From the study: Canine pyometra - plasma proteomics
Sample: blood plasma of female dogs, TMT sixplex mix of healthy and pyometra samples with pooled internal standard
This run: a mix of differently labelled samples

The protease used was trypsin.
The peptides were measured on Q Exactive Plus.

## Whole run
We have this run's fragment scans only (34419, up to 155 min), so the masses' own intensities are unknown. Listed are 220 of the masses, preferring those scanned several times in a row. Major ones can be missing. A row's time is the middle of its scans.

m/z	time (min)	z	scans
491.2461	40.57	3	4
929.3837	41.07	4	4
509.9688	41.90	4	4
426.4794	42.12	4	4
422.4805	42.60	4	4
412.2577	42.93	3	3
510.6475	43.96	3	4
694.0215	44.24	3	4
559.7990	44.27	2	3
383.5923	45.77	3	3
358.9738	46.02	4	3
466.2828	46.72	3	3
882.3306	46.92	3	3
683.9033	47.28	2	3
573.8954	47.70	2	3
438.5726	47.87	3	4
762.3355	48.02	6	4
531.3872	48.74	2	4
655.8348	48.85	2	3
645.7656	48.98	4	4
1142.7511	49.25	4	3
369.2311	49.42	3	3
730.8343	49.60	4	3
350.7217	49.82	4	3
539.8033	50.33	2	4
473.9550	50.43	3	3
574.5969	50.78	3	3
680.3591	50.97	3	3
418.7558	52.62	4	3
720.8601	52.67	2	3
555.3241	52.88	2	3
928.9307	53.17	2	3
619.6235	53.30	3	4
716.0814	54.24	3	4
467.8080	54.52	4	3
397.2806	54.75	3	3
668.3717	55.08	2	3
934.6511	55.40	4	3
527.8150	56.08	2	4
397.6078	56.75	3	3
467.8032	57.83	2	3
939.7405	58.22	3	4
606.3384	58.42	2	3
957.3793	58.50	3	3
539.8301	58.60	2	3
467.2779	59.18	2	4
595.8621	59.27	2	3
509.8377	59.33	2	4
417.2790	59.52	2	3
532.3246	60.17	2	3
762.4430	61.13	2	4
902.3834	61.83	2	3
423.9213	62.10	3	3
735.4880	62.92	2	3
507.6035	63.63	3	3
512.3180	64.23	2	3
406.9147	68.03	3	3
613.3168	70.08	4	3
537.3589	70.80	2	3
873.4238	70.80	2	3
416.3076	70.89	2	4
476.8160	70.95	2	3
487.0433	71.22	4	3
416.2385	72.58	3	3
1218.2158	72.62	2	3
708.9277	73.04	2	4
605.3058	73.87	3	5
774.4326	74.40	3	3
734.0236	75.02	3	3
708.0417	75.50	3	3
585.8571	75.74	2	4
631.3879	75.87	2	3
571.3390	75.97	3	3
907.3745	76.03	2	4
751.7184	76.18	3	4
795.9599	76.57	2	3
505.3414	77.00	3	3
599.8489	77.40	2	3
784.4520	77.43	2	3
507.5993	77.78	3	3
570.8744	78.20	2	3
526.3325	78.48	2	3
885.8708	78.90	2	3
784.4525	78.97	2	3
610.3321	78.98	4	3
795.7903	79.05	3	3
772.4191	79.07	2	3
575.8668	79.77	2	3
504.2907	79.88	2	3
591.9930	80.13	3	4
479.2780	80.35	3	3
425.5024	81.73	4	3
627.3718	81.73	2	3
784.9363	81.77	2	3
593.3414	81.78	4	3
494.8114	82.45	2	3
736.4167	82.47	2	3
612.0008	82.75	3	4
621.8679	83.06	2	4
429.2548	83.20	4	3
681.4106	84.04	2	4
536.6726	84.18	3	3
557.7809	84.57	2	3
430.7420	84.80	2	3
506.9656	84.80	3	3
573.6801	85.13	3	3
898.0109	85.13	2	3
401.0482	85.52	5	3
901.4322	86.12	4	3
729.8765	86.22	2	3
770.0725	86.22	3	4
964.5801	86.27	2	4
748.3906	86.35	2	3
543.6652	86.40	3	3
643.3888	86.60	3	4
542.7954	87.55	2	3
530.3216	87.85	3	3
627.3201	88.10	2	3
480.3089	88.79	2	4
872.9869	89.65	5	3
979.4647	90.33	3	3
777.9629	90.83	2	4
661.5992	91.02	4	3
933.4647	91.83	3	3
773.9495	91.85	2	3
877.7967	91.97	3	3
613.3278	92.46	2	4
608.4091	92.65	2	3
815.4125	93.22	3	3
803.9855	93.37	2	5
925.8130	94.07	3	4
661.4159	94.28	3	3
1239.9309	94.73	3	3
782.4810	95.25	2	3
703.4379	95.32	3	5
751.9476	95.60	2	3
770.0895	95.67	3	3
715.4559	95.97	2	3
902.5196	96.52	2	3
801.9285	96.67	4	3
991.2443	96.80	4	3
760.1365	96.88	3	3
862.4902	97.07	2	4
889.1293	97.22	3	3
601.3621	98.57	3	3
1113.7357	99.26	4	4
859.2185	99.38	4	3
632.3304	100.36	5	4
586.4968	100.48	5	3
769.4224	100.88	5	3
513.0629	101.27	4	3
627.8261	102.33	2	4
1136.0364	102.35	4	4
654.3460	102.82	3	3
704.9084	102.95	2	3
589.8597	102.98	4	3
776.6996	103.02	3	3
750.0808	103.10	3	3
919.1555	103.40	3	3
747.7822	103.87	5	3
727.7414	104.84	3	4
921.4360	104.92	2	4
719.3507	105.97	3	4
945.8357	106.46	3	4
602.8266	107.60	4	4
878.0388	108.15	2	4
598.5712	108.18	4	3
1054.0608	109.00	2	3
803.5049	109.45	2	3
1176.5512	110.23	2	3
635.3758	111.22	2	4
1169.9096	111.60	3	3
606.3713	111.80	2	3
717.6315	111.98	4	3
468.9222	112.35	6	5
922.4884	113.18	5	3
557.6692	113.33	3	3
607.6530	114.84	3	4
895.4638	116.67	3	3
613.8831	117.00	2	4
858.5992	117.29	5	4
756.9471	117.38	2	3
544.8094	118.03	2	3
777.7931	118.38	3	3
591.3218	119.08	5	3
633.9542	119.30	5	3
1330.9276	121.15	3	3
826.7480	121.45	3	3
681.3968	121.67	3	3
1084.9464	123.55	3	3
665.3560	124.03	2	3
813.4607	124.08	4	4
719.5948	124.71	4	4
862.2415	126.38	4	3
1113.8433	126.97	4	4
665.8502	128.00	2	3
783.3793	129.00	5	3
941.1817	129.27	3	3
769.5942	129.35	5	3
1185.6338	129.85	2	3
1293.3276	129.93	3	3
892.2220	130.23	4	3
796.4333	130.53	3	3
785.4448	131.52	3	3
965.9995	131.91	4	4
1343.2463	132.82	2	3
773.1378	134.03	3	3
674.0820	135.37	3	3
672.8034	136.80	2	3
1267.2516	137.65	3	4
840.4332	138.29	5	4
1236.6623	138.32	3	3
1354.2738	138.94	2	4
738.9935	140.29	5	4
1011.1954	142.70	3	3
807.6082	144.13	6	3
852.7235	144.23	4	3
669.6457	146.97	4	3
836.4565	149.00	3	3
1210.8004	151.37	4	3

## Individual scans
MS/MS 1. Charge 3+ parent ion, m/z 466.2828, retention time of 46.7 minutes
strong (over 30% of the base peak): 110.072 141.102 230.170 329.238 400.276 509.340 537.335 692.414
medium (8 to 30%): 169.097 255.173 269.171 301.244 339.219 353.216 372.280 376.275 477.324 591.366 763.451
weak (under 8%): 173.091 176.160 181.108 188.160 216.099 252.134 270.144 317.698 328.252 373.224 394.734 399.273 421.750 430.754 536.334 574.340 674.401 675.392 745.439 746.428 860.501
Potential peptides:
#1 (tmt)-VAHPATNTK(tmt), near certain
Peak identities:
| m/z | ion |
|---|---|
| 400.276 | b2 |
| 537.335 | b3 |
| 110.072 | imm(H) |
| 230.170 | tag ion |
| 329.238 | b1 |
| 692.414 | y4 |
| 509.340 | a3 |
| 141.102 | int PA-CO |
| 169.097 | int PA |
| 477.324 | y2 |
| 269.171 | b3++ |
| 376.275 | y1 |
| 591.366 | y3 |
| 301.244 | a1 |
| 763.451 | y5 |
| 372.280 | a2 |
| 353.216 | b5++ |
| 252.134 | int PAT-H2O |
| 421.750 | y6-H2O++ |
| 317.698 | b4++ |
| 394.734 | b6-H2O++ |
| 574.340 | y3-NH3 |
| 675.392 | y4-NH3 |
| 860.501 | y6 |
| 270.144 | int PAT |
| 430.754 | y6++ |
| 373.224 | y5-H2O++ |
| 746.428 | y5-NH3 |
| 745.439 | y5-H2O |
| 674.401 | y4-H2O |
| 216.099 | int TN |
| 173.091 | int AT |

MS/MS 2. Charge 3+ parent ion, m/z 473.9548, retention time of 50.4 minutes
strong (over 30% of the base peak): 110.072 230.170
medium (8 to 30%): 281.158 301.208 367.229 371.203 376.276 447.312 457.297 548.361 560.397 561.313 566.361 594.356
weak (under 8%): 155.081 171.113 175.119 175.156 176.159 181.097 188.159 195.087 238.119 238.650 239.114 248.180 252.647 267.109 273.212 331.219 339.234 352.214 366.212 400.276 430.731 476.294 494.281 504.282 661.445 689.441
Potential peptides:
#1 (tmt)-HHGPTITAK(tmt), near certain
Peak identities:
| m/z | ion |
|---|---|
| 110.072 | imm(H) |
| 230.170 | tag ion |
| 376.276 | y1 |
| 447.312 | y2 |
| 367.229 | b1 |
| 548.361 | y3 |
| 371.203 | b5-H2O++ |
| 281.158 | b3++ |
| 561.313 | b3 |
| 252.647 | b2++ |
| 661.445 | y4 |
| 339.234 | a1 |
| 476.294 | a2 |
| 155.081 | int GP |
| 195.087 | int HG |

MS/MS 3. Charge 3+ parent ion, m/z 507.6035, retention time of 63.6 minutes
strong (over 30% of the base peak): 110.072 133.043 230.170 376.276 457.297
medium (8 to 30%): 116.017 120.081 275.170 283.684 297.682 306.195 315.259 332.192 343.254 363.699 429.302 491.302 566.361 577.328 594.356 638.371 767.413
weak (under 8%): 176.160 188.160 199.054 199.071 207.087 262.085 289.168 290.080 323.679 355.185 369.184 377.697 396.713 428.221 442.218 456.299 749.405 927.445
Potential peptides:
#1 (tmt)-INHC(cam)EFDK(tmt), near certain
Peak identities:
| m/z | ion |
|---|---|
| 110.072 | imm(H) |
| 457.297 | b2 |
| 230.170 | tag ion |
| 133.043 | imm(C(cam)) |
| 376.276 | y1 |
| 638.371 | y3 |
| 491.302 | y2 |
| 594.356 | b3 |
| 343.254 | b1 |
| 297.682 | b3++ |
| 566.361 | a3 |
| 767.413 | y4 |
| 120.081 | imm(F) |
| 315.259 | a1 |
| 429.302 | a2 |
| 577.328 | b3-NH3 |
| 262.085 | int C(cam)E-CO |
| 377.697 | b4++ |
| 290.080 | int C(cam)E |
| 289.168 | b3-NH3++ |
| 442.218 | b5++ |
| 927.445 | y5 |
| 749.405 | y4-H2O |
| 369.184 | b4-NH3++ |

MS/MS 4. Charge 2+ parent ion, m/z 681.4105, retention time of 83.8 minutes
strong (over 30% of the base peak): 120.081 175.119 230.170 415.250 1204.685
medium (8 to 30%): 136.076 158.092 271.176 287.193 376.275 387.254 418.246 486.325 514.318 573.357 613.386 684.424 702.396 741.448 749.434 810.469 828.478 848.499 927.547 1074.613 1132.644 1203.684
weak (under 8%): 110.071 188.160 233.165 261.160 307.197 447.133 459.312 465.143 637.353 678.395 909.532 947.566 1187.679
Potential peptides:
#1 (tmt)-GQVVAGSVFLR, near certain
Peak identities:
| m/z | ion |
|---|---|
| 120.081 | imm(F) |
| 175.119 | y1 |
| 230.170 | tag ion |
| 415.250 | b2 |
| 514.318 | b3 |
| 828.478 | b7 |
| 613.386 | b4 |
| 287.193 | b1 |
| 848.499 | y8 |
| 749.434 | y7 |
| 684.424 | b5 |
| 271.176 | y2-NH3 |
| 810.469 | b7-H2O |
| 158.092 | y1-NH3 |
| 387.254 | a2 |
| 927.547 | b8 |
| 486.325 | a3 |
| 741.448 | b6 |
| 1074.613 | b9 |
| 418.246 | y3-NH3 |
| 233.165 | int FL-CO |
| 947.566 | y9 |
| 678.395 | y6 |
| 909.532 | b8-H2O |
| 261.160 | int FL |

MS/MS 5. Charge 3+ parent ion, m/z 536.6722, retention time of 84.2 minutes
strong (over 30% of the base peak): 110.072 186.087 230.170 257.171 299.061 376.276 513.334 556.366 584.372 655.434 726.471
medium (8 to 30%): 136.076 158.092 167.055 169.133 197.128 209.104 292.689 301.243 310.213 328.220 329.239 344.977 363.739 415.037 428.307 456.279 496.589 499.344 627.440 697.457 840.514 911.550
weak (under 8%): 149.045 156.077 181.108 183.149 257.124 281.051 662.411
Potential peptides:
#1 (tmt)-VVAGVANALAHK(tmt), near certain
Peak identities:
| m/z | ion |
|---|---|
| 376.276 | y1 |
| 230.170 | tag ion |
| 556.366 | b4 |
| 655.434 | b5 |
| 513.334 | y2 |
| 110.072 | imm(H) |
| 584.372 | y3 |
| 257.171 | y2++ |
| 726.471 | b6 |
| 186.087 | int AN |
| 329.239 | b1 |
| 840.514 | b7 |
| 911.550 | b8 |
| 499.344 | b3 |
| 428.307 | b2 |
| 292.689 | y3++ |
| 627.440 | a5 |
| 697.457 | y4 |
| 301.243 | a1 |
| 209.104 | int AH |
| 158.092 | int AN-CO |
| 257.124 | int ANA |
| 181.108 | int AH-CO |

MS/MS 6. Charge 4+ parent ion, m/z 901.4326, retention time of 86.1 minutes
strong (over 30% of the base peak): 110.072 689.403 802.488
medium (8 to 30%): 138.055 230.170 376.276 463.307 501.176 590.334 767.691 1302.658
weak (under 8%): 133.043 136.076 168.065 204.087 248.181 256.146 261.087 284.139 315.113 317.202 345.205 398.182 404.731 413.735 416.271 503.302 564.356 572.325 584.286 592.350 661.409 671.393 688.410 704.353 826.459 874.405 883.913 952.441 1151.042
Potential peptides:
#1 (tmt)-SVSSVLPGC(cam)ADPWNHGDTFSC(cam)TATHPESK(tmt), near certain
Peak identities:
| m/z | ion |
|---|---|
| 689.403 | b5 |
| 110.072 | imm(H) |
| 802.488 | b6 |
| 230.170 | tag ion |
| 590.334 | b4 |
| 463.307 | y2 |
| 501.176 | int PGC(cam)AD |
| 1302.658 | b11 |
| 767.691 | y18+++ |
| 376.276 | y1 |
| 592.350 | y3 |
| 671.393 | b5-H2O |
| 661.409 | a5 |
| 883.913 | y14++ |
| 416.271 | b2 |
| 317.202 | b1 |
| 345.205 | y4++ |
| 133.043 | imm(C(cam)) |
| 284.139 | int PW |
| 413.735 | y5++ |
| 404.731 | y5-H2O++ |
| 826.459 | y5 |
| 952.441 | y15++ |
| 315.113 | int PGC(cam) |
| 256.146 | int PW-CO |
| 572.325 | b4-H2O |
| 398.182 | int PWN |
| 503.302 | b3 |

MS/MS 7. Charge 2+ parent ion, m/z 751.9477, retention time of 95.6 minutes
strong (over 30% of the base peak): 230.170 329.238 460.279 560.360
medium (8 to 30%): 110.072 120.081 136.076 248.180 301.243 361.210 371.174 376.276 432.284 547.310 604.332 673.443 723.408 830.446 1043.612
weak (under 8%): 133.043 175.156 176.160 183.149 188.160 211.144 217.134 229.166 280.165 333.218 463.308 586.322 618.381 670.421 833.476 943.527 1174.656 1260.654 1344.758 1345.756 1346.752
Potential peptides:
#1 (tmt)-VMPIC(cam)LPSK(tmt), near certain
Peak identities:
| m/z | ion |
|---|---|
| 230.170 | tag ion |
| 329.238 | b1 |
| 560.360 | y3 |
| 460.279 | b2 |
| 301.243 | a1 |
| 376.276 | y1 |
| 1043.612 | y7 |
| 371.174 | int PIC(cam) |
| 830.446 | b5 |
| 432.284 | a2 |
| 673.443 | y4 |
| 1174.656 | y8 |
| 833.476 | y5 |
| 670.421 | b4 |
| 183.149 | int PI-CO |
| 943.527 | b6 |
| 133.043 | imm(C(cam)) |
| 463.308 | y2 |
| 211.144 | int PI |

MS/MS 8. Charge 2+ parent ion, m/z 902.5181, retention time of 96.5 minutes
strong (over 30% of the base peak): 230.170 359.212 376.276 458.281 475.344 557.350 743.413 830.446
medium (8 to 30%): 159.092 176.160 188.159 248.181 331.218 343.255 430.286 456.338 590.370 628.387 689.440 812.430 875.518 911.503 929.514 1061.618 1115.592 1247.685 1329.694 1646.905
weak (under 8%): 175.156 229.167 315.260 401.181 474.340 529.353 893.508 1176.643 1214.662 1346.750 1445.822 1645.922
Potential peptides:
#1 (tmt)-EVVADSVWVDVK(tmt), near certain
Peak identities:
| m/z | ion |
|---|---|
| 230.170 | tag ion |
| 475.344 | y2 |
| 359.212 | b1 |
| 458.281 | b2 |
| 376.276 | y1 |
| 743.413 | b5 |
| 557.350 | b3 |
| 830.446 | b6 |
| 590.370 | y3 |
| 929.514 | b7 |
| 875.518 | y5 |
| 430.286 | a2 |
| 331.218 | a1 |
| 1329.694 | b10 |
| 159.092 | imm(W) |
| 1061.618 | y7 |
| 628.387 | b4 |
| 689.440 | y4 |
| 911.503 | b7-H2O |
| 1115.592 | b8 |
| 1247.685 | y9 |
| 812.430 | b6-H2O |
| 1346.750 | y10 |
| 529.353 | a3 |
| 1214.662 | b9 |
| 893.508 | prec-H2O++ |
| 1176.643 | y8 |
| 401.181 | int WVD |
| 1445.822 | y11 |

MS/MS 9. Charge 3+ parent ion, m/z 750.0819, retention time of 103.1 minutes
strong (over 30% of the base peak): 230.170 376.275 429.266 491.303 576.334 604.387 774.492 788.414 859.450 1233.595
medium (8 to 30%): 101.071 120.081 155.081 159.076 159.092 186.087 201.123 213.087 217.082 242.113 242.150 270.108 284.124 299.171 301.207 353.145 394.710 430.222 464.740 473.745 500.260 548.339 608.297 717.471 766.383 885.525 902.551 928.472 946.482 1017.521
Potential peptides:
#1 (tmt)-AQFPDASATDLQGLIDK(tmt), near certain
Peak identities:
| m/z | ion |
|---|---|
| 376.275 | y1 |
| 576.334 | b3 |
| 491.303 | y2 |
| 604.387 | y3 |
| 774.492 | y5 |
| 230.170 | tag ion |
| 788.414 | b5 |
| 429.266 | b2 |
| 859.450 | b6 |
| 1233.595 | b10 |
| 213.087 | int PD |
| 946.482 | b7 |
| 928.472 | b7-H2O |
| 548.339 | a3 |
| 717.471 | y4 |
| 1017.521 | b8 |
| 284.124 | int PDA |
| 301.207 | b1 |
| 902.551 | y6 |
| 299.171 | int LQG |
| 885.525 | y6-NH3 |
| 186.087 | int QG |
| 120.081 | imm(F) |
| 159.076 | int AS |
| 101.071 | imm(Q) |
| 242.150 | int LQ |
| 217.082 | int TD |

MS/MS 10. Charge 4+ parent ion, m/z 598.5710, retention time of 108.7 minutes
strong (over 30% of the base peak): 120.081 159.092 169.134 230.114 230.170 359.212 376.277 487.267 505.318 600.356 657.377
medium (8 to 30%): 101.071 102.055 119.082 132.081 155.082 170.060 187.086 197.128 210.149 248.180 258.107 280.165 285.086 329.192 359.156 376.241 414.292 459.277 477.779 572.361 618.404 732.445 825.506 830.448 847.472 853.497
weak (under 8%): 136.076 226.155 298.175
Potential peptides:
#1 (tmt)-EQIGPVTQEFWDNLEK(tmt), very likely
Peak identities:
| m/z | ion |
|---|---|
| 487.267 | b2 |
| 505.318 | y2 |
| 376.277 | y1 |
| 657.377 | b4 |
| 159.092 | imm(W) |
| 120.081 | imm(F) |
| 230.170 | tag ion |
| 230.114 | int TQ |
| 600.356 | b3 |
| 359.212 | b1 |
| 169.134 | int PV-CO |
| 853.497 | b6 |
| 618.404 | y3 |
| 572.361 | a3 |
| 359.156 | int TQE |
| 825.506 | a6 |
| 459.277 | a2 |
| 101.071 | imm(Q) |
| 155.082 | int GP |
| 732.445 | y4 |
| 847.472 | y5 |
| 258.107 | int QE |
| 830.448 | y5-NH3 |
| 280.165 | int PVT-H2O |
| 102.055 | imm(E) |
| 197.128 | int PV |
| 298.175 | int PVT |

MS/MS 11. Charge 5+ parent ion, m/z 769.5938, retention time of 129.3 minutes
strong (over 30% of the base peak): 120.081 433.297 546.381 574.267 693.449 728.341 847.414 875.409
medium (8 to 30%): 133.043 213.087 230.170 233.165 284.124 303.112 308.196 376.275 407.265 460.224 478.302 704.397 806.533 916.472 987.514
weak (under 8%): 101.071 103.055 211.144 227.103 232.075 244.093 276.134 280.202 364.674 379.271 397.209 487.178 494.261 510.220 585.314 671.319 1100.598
Potential peptides:
#1 (tmt)-DDNPGFPPLVAPEPDALC(cam)AAFQDNEQLFLGK(tmt), very likely
Peak identities:
| m/z | ion |
|---|---|
| 433.297 | y2 |
| 120.081 | imm(F) |
| 875.409 | b6 |
| 546.381 | y3 |
| 728.341 | b5 |
| 847.414 | a6 |
| 693.449 | y4 |
| 574.267 | b3 |
| 460.224 | b2 |
| 478.302 | int PPLVA |
| 407.265 | int PPLV |
| 308.196 | int PPL |
| 230.170 | tag ion |
| 376.275 | y1 |
| 284.124 | int PDA |
| 133.043 | imm(C(cam)) |
| 213.087 | int PD |
| 806.533 | y5 |
| 303.112 | int C(cam)AA |
| 227.103 | int PE |
| 244.093 | int QD |
| 276.134 | int FQ |
| 101.071 | imm(Q) |
| 510.220 | int PEPDA |
| 671.319 | b4 |
| 487.178 | int QDNE |
| 232.075 | int C(cam)A |
| 211.144 | int PL |
| 397.209 | int VAPE |

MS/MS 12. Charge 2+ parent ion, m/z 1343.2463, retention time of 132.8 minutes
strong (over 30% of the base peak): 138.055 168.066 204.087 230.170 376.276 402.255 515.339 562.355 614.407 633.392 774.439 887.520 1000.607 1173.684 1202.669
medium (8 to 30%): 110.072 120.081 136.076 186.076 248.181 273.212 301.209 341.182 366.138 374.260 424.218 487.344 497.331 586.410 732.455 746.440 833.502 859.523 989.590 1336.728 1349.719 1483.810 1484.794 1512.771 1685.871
Potential peptides:
#1 (tmt)-ATLVC(cam)LISDFYPSGVTVAWK(tmt), near certain
Peak identities:
| m/z | ion |
|---|---|
| 230.170 | tag ion |
| 515.339 | b3 |
| 614.407 | b4 |
| 1173.684 | y9 |
| 562.355 | y2 |
| 376.276 | y1 |
| 774.439 | b5 |
| 402.255 | b2 |
| 887.520 | b6 |
| 633.392 | y3 |
| 1000.607 | b7 |
| 1202.669 | b9 |
| 301.209 | b1 |
| 833.502 | y5 |
| 746.440 | a5 |
| 487.344 | a3 |
| 273.212 | a1 |
| 1483.810 | y11 |
| 120.081 | imm(F) |
| 859.523 | a6 |
| 1349.719 | b10 |
| 341.182 | int PSGV |
| 586.410 | a4 |
| 1685.871 | y13 |
| 374.260 | a2 |
| 732.455 | y4 |
| 1336.728 | y10 |
| 989.590 | y7 |
| 497.331 | b3-H2O |
| 136.076 | imm(Y) |

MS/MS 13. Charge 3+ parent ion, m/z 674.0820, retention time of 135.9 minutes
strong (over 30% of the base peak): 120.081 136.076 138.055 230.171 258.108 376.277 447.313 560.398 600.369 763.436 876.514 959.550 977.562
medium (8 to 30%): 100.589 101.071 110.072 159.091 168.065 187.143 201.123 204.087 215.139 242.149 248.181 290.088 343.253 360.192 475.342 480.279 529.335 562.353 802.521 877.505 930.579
Potential peptides:
#1 (tmt)-LWAYLTIQELLAK(tmt), near certain
Peak identities:
| m/z | ion |
|---|---|
| 447.313 | y2 |
| 230.171 | tag ion |
| 376.277 | y1 |
| 763.436 | b4 |
| 136.076 | imm(Y) |
| 600.369 | b3 |
| 560.398 | y3 |
| 959.550 | b6-H2O |
| 977.562 | b6 |
| 876.514 | b5 |
| 258.108 | int QE |
| 343.253 | b1 |
| 101.071 | imm(Q) |
| 187.143 | int LT-CO |
| 529.335 | b2 |
| 215.139 | int LT |
| 242.149 | int IQ |
| 802.521 | y5 |
| 930.579 | y6 |
| 159.091 | imm(W) |

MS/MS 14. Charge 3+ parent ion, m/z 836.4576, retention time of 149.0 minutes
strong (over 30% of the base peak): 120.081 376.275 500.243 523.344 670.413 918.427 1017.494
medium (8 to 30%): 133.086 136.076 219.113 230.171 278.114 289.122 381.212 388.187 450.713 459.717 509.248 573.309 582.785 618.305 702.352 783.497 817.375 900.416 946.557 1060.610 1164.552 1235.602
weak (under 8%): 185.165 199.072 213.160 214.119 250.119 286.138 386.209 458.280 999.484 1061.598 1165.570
Potential peptides:
#1 (tmt)-DLDEDTVFALVNYIFFK(tmt), near certain
Peak identities:
| m/z | ion |
|---|---|
| 120.081 | imm(F) |
| 670.413 | y3 |
| 1017.494 | b7 |
| 523.344 | y2 |
| 376.275 | y1 |
| 918.427 | b6 |
| 817.375 | b5 |
| 900.416 | b6-H2O |
| 783.497 | y4 |
| 230.171 | tag ion |
| 1235.602 | b9 |
| 136.076 | imm(Y) |
| 1060.610 | y6 |
| 1164.552 | b8 |
| 946.557 | y5 |
| 702.352 | b4 |
| 573.309 | b3 |
| 278.114 | int NY |
| 219.113 | int FA |
| 250.119 | int NY-CO |
| 214.119 | int VN |
| 999.484 | b7-H2O |
| 185.165 | int LV-CO |
| 213.160 | int LV |
| 458.280 | b2 |

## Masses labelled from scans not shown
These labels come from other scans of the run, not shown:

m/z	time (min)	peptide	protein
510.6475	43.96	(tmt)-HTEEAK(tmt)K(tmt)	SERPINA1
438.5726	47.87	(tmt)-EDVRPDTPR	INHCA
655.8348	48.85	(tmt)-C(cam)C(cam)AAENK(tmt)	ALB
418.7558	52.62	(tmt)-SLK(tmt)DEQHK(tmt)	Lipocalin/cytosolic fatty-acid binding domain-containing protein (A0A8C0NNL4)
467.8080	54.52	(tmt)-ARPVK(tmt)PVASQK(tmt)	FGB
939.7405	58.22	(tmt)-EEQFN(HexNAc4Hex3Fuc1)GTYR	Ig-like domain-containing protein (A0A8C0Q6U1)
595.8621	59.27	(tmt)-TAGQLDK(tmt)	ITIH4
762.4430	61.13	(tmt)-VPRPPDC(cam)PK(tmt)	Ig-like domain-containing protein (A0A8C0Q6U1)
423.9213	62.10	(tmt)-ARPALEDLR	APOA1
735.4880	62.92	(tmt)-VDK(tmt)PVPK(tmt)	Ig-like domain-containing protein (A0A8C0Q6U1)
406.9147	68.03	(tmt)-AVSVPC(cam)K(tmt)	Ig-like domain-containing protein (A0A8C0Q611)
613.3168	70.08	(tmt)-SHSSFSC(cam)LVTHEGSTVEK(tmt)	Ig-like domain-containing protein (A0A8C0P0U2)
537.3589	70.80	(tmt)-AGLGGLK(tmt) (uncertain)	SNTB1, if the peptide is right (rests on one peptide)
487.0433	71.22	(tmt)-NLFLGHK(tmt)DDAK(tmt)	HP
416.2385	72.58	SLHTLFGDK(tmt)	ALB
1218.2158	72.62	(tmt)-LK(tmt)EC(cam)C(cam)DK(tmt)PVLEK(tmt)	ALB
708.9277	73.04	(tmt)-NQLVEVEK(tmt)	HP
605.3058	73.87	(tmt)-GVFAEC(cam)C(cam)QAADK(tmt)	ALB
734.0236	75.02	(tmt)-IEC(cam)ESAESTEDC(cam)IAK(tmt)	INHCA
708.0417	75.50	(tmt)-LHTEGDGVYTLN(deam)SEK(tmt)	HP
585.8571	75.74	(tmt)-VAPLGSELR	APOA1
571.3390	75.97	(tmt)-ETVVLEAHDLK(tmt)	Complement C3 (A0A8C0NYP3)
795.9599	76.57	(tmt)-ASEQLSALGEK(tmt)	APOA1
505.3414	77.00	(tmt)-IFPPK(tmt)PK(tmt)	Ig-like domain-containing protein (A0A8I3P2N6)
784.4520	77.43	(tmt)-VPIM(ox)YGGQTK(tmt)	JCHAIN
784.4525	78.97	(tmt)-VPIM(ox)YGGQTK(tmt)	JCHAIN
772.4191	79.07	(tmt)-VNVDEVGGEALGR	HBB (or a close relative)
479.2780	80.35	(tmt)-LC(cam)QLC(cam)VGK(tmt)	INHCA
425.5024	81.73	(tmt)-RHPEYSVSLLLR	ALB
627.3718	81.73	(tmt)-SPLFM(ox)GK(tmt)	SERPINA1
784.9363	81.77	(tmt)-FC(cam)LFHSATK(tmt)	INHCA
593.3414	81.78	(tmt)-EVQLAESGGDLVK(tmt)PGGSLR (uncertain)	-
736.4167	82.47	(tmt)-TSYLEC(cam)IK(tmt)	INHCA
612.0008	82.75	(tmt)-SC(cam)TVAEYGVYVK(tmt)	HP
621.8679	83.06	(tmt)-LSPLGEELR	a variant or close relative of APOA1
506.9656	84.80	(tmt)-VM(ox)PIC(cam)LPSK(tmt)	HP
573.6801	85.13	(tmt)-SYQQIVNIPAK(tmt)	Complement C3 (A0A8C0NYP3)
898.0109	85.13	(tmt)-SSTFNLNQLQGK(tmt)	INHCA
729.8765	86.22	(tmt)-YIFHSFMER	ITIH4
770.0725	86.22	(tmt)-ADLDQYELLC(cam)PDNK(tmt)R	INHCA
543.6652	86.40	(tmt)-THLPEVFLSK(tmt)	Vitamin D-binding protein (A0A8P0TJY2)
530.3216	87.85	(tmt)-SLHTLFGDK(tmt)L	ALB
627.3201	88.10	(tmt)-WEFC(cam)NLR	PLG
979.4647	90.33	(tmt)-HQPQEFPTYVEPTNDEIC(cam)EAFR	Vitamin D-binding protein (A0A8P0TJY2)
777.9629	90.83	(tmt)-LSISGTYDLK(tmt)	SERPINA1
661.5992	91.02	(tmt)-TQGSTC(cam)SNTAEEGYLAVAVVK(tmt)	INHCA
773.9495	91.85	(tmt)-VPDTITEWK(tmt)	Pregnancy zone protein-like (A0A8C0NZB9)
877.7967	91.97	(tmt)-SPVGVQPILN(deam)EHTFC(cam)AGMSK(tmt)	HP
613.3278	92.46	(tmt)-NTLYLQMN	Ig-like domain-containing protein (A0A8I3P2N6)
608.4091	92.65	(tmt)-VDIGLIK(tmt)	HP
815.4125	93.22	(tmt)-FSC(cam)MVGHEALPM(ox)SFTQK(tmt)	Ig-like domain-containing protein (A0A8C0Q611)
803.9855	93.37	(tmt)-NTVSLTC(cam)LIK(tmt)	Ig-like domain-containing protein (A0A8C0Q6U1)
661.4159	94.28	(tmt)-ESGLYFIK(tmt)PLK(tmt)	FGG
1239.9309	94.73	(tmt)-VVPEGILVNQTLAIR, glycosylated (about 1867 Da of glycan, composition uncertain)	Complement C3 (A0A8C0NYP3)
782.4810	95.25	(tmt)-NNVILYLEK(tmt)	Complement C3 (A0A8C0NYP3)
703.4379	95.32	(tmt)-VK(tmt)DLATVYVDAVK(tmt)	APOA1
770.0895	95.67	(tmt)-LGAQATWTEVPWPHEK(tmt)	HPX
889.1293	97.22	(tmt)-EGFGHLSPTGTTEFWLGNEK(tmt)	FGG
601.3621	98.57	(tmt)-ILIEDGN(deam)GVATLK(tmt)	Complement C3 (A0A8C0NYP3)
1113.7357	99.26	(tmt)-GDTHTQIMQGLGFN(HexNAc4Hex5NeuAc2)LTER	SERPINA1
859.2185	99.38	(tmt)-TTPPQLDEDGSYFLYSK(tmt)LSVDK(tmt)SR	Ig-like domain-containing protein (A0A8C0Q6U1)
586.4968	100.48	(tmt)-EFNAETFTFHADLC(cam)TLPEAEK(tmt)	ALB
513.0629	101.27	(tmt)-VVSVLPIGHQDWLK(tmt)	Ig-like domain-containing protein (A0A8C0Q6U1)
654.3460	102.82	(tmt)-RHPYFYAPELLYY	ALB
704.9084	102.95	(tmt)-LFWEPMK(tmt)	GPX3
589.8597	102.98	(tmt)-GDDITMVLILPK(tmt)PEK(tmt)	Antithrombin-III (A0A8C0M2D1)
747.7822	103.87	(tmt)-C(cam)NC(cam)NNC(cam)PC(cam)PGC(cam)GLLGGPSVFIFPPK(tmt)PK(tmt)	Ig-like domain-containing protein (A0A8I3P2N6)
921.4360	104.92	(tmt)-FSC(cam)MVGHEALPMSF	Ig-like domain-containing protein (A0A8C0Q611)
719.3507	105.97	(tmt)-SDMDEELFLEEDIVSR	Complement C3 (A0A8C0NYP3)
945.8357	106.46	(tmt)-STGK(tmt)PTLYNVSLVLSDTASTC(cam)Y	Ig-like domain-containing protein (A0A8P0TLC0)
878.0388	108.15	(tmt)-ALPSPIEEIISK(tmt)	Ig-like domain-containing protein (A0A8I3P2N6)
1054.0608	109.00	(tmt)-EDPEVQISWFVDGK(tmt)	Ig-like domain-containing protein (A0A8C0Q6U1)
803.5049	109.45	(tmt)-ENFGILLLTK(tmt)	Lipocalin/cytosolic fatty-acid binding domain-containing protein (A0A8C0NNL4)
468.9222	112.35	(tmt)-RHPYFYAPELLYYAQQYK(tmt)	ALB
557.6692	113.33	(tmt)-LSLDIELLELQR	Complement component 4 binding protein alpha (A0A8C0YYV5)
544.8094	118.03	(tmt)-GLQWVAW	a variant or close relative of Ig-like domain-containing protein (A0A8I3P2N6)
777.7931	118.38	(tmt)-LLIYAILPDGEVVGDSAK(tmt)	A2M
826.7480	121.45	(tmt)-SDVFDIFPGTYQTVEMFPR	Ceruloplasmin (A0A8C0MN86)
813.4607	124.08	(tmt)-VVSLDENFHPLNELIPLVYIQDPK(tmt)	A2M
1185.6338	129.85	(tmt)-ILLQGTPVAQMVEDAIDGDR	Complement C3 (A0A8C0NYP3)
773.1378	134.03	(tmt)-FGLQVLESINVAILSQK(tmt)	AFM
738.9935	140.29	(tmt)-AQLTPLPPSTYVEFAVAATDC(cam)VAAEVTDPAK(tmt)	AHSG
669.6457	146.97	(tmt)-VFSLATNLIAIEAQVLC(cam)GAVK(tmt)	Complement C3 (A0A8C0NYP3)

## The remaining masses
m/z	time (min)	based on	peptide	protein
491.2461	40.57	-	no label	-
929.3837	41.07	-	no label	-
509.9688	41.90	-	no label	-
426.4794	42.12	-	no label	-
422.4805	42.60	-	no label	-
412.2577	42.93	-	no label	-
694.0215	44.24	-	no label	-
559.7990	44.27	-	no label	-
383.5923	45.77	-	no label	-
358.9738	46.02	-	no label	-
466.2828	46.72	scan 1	(tmt)-VAHPATNTK(tmt)	Ig-like domain-containing protein (A0A8I3P2N6)
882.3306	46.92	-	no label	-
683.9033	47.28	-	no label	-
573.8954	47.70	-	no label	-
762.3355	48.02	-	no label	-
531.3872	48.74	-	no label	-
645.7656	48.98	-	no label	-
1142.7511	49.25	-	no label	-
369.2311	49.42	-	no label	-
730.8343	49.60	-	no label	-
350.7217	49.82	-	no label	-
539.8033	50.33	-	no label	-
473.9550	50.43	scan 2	(tmt)-HHGPTITAK(tmt)	AMBP
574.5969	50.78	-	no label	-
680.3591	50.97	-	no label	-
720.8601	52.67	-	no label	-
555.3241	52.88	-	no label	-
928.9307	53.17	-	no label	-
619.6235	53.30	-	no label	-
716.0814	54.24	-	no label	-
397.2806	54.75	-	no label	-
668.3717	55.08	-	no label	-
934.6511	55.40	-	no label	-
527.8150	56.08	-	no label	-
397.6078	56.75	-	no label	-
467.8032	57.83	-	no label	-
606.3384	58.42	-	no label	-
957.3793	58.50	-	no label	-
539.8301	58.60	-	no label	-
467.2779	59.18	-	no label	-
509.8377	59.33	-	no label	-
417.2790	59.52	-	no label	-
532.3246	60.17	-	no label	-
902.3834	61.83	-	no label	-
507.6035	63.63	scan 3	(tmt)-INHC(cam)EFDK(tmt)	INHCA
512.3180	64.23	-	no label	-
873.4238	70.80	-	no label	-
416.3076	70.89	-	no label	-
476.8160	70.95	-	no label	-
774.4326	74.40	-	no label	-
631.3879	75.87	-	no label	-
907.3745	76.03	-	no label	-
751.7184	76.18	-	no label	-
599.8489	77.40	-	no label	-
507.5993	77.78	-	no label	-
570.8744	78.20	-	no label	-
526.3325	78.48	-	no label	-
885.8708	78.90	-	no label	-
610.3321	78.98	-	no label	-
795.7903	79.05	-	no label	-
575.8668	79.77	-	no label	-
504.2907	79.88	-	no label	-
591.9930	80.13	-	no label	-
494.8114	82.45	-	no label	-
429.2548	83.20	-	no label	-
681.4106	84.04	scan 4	(tmt)-GQVVAGSVFLR	C4a anaphylatoxin (A0A8P0PB17)
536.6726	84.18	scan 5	(tmt)-VVAGVANALAHK(tmt)	HBB (or a close relative)
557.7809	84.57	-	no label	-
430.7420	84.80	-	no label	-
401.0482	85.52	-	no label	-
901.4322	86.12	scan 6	(tmt)-SVSSVLPGC(cam)ADPWNHGDTFSC(cam)TATHPESK(tmt)	Ig-like domain-containing protein (A0A8C0Q611)
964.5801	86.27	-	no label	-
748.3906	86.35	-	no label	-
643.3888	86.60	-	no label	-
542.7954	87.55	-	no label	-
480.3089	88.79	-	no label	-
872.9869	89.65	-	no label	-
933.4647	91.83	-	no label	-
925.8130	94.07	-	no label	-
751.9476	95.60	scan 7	(tmt)-VMPIC(cam)LPSK(tmt)	HP
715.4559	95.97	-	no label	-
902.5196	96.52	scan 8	(tmt)-EVVADSVWVDVK(tmt)	Complement C3 (A0A8C0NYP3)
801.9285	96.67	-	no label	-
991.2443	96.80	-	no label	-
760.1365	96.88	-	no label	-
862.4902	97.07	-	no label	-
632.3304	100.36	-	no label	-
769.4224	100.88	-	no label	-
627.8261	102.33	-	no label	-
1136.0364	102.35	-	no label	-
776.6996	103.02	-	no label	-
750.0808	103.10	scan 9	(tmt)-AQFPDASATDLQGLIDK(tmt)	Vitamin D-binding protein (A0A8P0TJY2)
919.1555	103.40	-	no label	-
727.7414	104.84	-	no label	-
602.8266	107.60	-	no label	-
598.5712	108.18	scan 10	(tmt)-EQIGPVTQEFWDNLEK(tmt)	APOA1
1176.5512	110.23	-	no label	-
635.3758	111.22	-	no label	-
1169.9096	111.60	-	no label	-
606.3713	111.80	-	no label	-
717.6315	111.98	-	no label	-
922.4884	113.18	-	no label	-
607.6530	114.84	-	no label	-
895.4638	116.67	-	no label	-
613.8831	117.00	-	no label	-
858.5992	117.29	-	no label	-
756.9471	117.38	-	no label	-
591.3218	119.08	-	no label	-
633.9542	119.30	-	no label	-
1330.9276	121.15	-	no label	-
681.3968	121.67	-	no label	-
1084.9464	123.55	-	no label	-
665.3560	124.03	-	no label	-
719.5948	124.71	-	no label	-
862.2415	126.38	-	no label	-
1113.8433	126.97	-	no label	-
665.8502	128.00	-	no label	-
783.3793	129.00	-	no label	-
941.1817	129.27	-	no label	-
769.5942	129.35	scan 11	(tmt)-DDNPGFPPLVAPEPDALC(cam)AAFQDNEQLFLGK(tmt)	ALB
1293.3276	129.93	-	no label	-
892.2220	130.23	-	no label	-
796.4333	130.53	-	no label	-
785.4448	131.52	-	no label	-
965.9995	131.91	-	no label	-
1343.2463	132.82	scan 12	(tmt)-ATLVC(cam)LISDFYPSGVTVAWK(tmt)	Ig-like domain-containing protein (A0A8C0P0U2)
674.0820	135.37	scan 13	(tmt)-LWAYLTIQELLAK(tmt)	ITIH1
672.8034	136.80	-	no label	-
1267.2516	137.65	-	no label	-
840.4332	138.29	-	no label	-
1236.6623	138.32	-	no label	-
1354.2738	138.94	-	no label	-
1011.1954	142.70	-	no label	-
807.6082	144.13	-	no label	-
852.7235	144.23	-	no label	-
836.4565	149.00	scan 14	(tmt)-DLDEDTVFALVNYIFFK(tmt)	SERPINA1
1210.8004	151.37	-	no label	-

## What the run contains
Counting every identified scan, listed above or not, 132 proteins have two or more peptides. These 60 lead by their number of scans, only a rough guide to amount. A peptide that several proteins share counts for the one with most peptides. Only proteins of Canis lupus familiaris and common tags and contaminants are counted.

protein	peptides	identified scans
Albumin (ALB, P49822)	158	1641
Complement C3 (C3, A0A8C0NYP3)	139	572
Serotransferrin (INHCA, A0A8C0TKF4)	89	427
Ig-like domain-containing protein (A0A8C0Q611)	52	397
Haptoglobin (HP, P19006)	45	322
Ig-like domain-containing protein (A0A8I3P2N6)	90	307
Apolipoprotein A-I (APOA1, P02648)	34	273
C4a anaphylatoxin (LOC481722, A0A8P0PB17)	90	210
Ig-like domain-containing protein (A0A8C0Q6U1)	32	200
Pregnancy zone protein-like (LOC611458, A0A8C0NZB9)	78	185
Inter-alpha-trypsin inhibitor heavy chain 4 (ITIH4, A0A8C0M760)	60	183
Alpha-2-macroglobulin (A2M, A0A8I3Q5H9)	65	151
Ig-like domain-containing protein (A0A8C0P0U2)	29	148
Alpha 1 antitrypsin (SERPINA1, A1ILJ0)	32	140
Lipocalin/cytosolic fatty-acid binding domain-containing protein (A0A8C0NNL4)	25	125
Fibrinogen beta chain (FGB, A0A8C0SGZ1)	38	119
Hemopexin (HPX, A0A8C0T7L3)	29	108
Fibrinogen alpha chain (FGA, A0A8I3NBI4)	27	108
Vitamin D-binding protein (GC, A0A8P0TJY2)	32	105
Fibrinogen gamma chain (FGG, A0A8P0TNR1)	30	101
Apolipoprotein B (APOB, A0A8I3S4D1)	71	97
Fibronectin (FN1, Q28275)	57	92
Plasminogen (PLG, A0A8C0N481)	41	87
Alpha-2-HS-glycoprotein (AHSG, A0A8C0P2U0)	20	86
Complement factor B (CFB, A0A8I3NLH3)	34	84
Ig-like domain-containing protein (A0A8C0Q5S7)	20	84
Fetuin B (FETUB, A0A8C0SX84)	28	81
Alpha-1-B glycoprotein (A1BG, A0A8I3MIF9)	22	78
Complement component 4 binding protein alpha (LOC100855476, A0A8C0YYV5)	29	76
Antithrombin-III (A0A8C0M2D1)	28	72
Ceruloplasmin (A0A8C0MN86)	32	63
Complement factor H (CFH, A0A8C0S2A6)	38	62
Apolipoprotein A-IV (APOA4, E2RE76)	24	61
Joining chain of multimeric IgA and IgM (JCHAIN, A0A8C0Q3V1)	10	57
Ig-like domain-containing protein (A0A8I3NNP1)	16	55
Complement C5 (C5, A0A8I3NVC1)	40	53
Beta-2-glycoprotein 1 (APOH, P33703)	18	51
Thiol proteinase inhibitor (A0A8C0SVC3)	19	46
Serpin family G member 1 (SERPING1, A0A8P0NZC4)	16	46
Apolipoprotein E (APOE, P18649)	15	45
Afamin (AFM, A0A8I3NCZ8)	25	39
Serpin family A member 3 (SERPINA3, A0A8P0NIS8)	17	35
Prothrombin (F2, A0A8C0SEK6)	20	34
Hemoglobin subunit beta (HBB, P60524)	14	34
Clusterin (CLU, P25473)	17	33
Ig-like domain-containing protein (A0A8I3RZS1)	14	33
Ig-like domain-containing protein (A0A8C0SM52)	12	32
Inter-alpha-trypsin inhibitor heavy chain H1 (ITIH1, A0A8I3Q1V1)	15	31
Inter-alpha-trypsin inhibitor heavy chain 2 (ITIH2, A0A8C0LRI0)	19	30
Complement factor I (CFI, A0A8I3Q318)	19	30
Serpin family F member 2 (SERPINF2, A0A8I3P3Z6)	14	30
Serum amyloid A protein (SAA1, P19708)	11	30
Trypsin (P00761, Sus scrofa), a common contaminant	6	26
Leucine rich alpha-2-glycoprotein 1 (LRG1, A0A8I3NTN1)	12	25
Gelsolin (GSN, A0A8I3P0N3)	17	24
Apolipoprotein C-I (APOC1, P56595)	7	23
Angiotensinogen (AGT, A0A8C0NFU3)	14	22
Inter-alpha-trypsin inhibitor heavy chain H3 (ITIH3, A0A8P0SJ97)	13	22
Histidine-rich glycoprotein (FETUB, A0A8C0NY37)	7	22
Ig-like domain-containing protein (A0A8I3RZV0)	6	22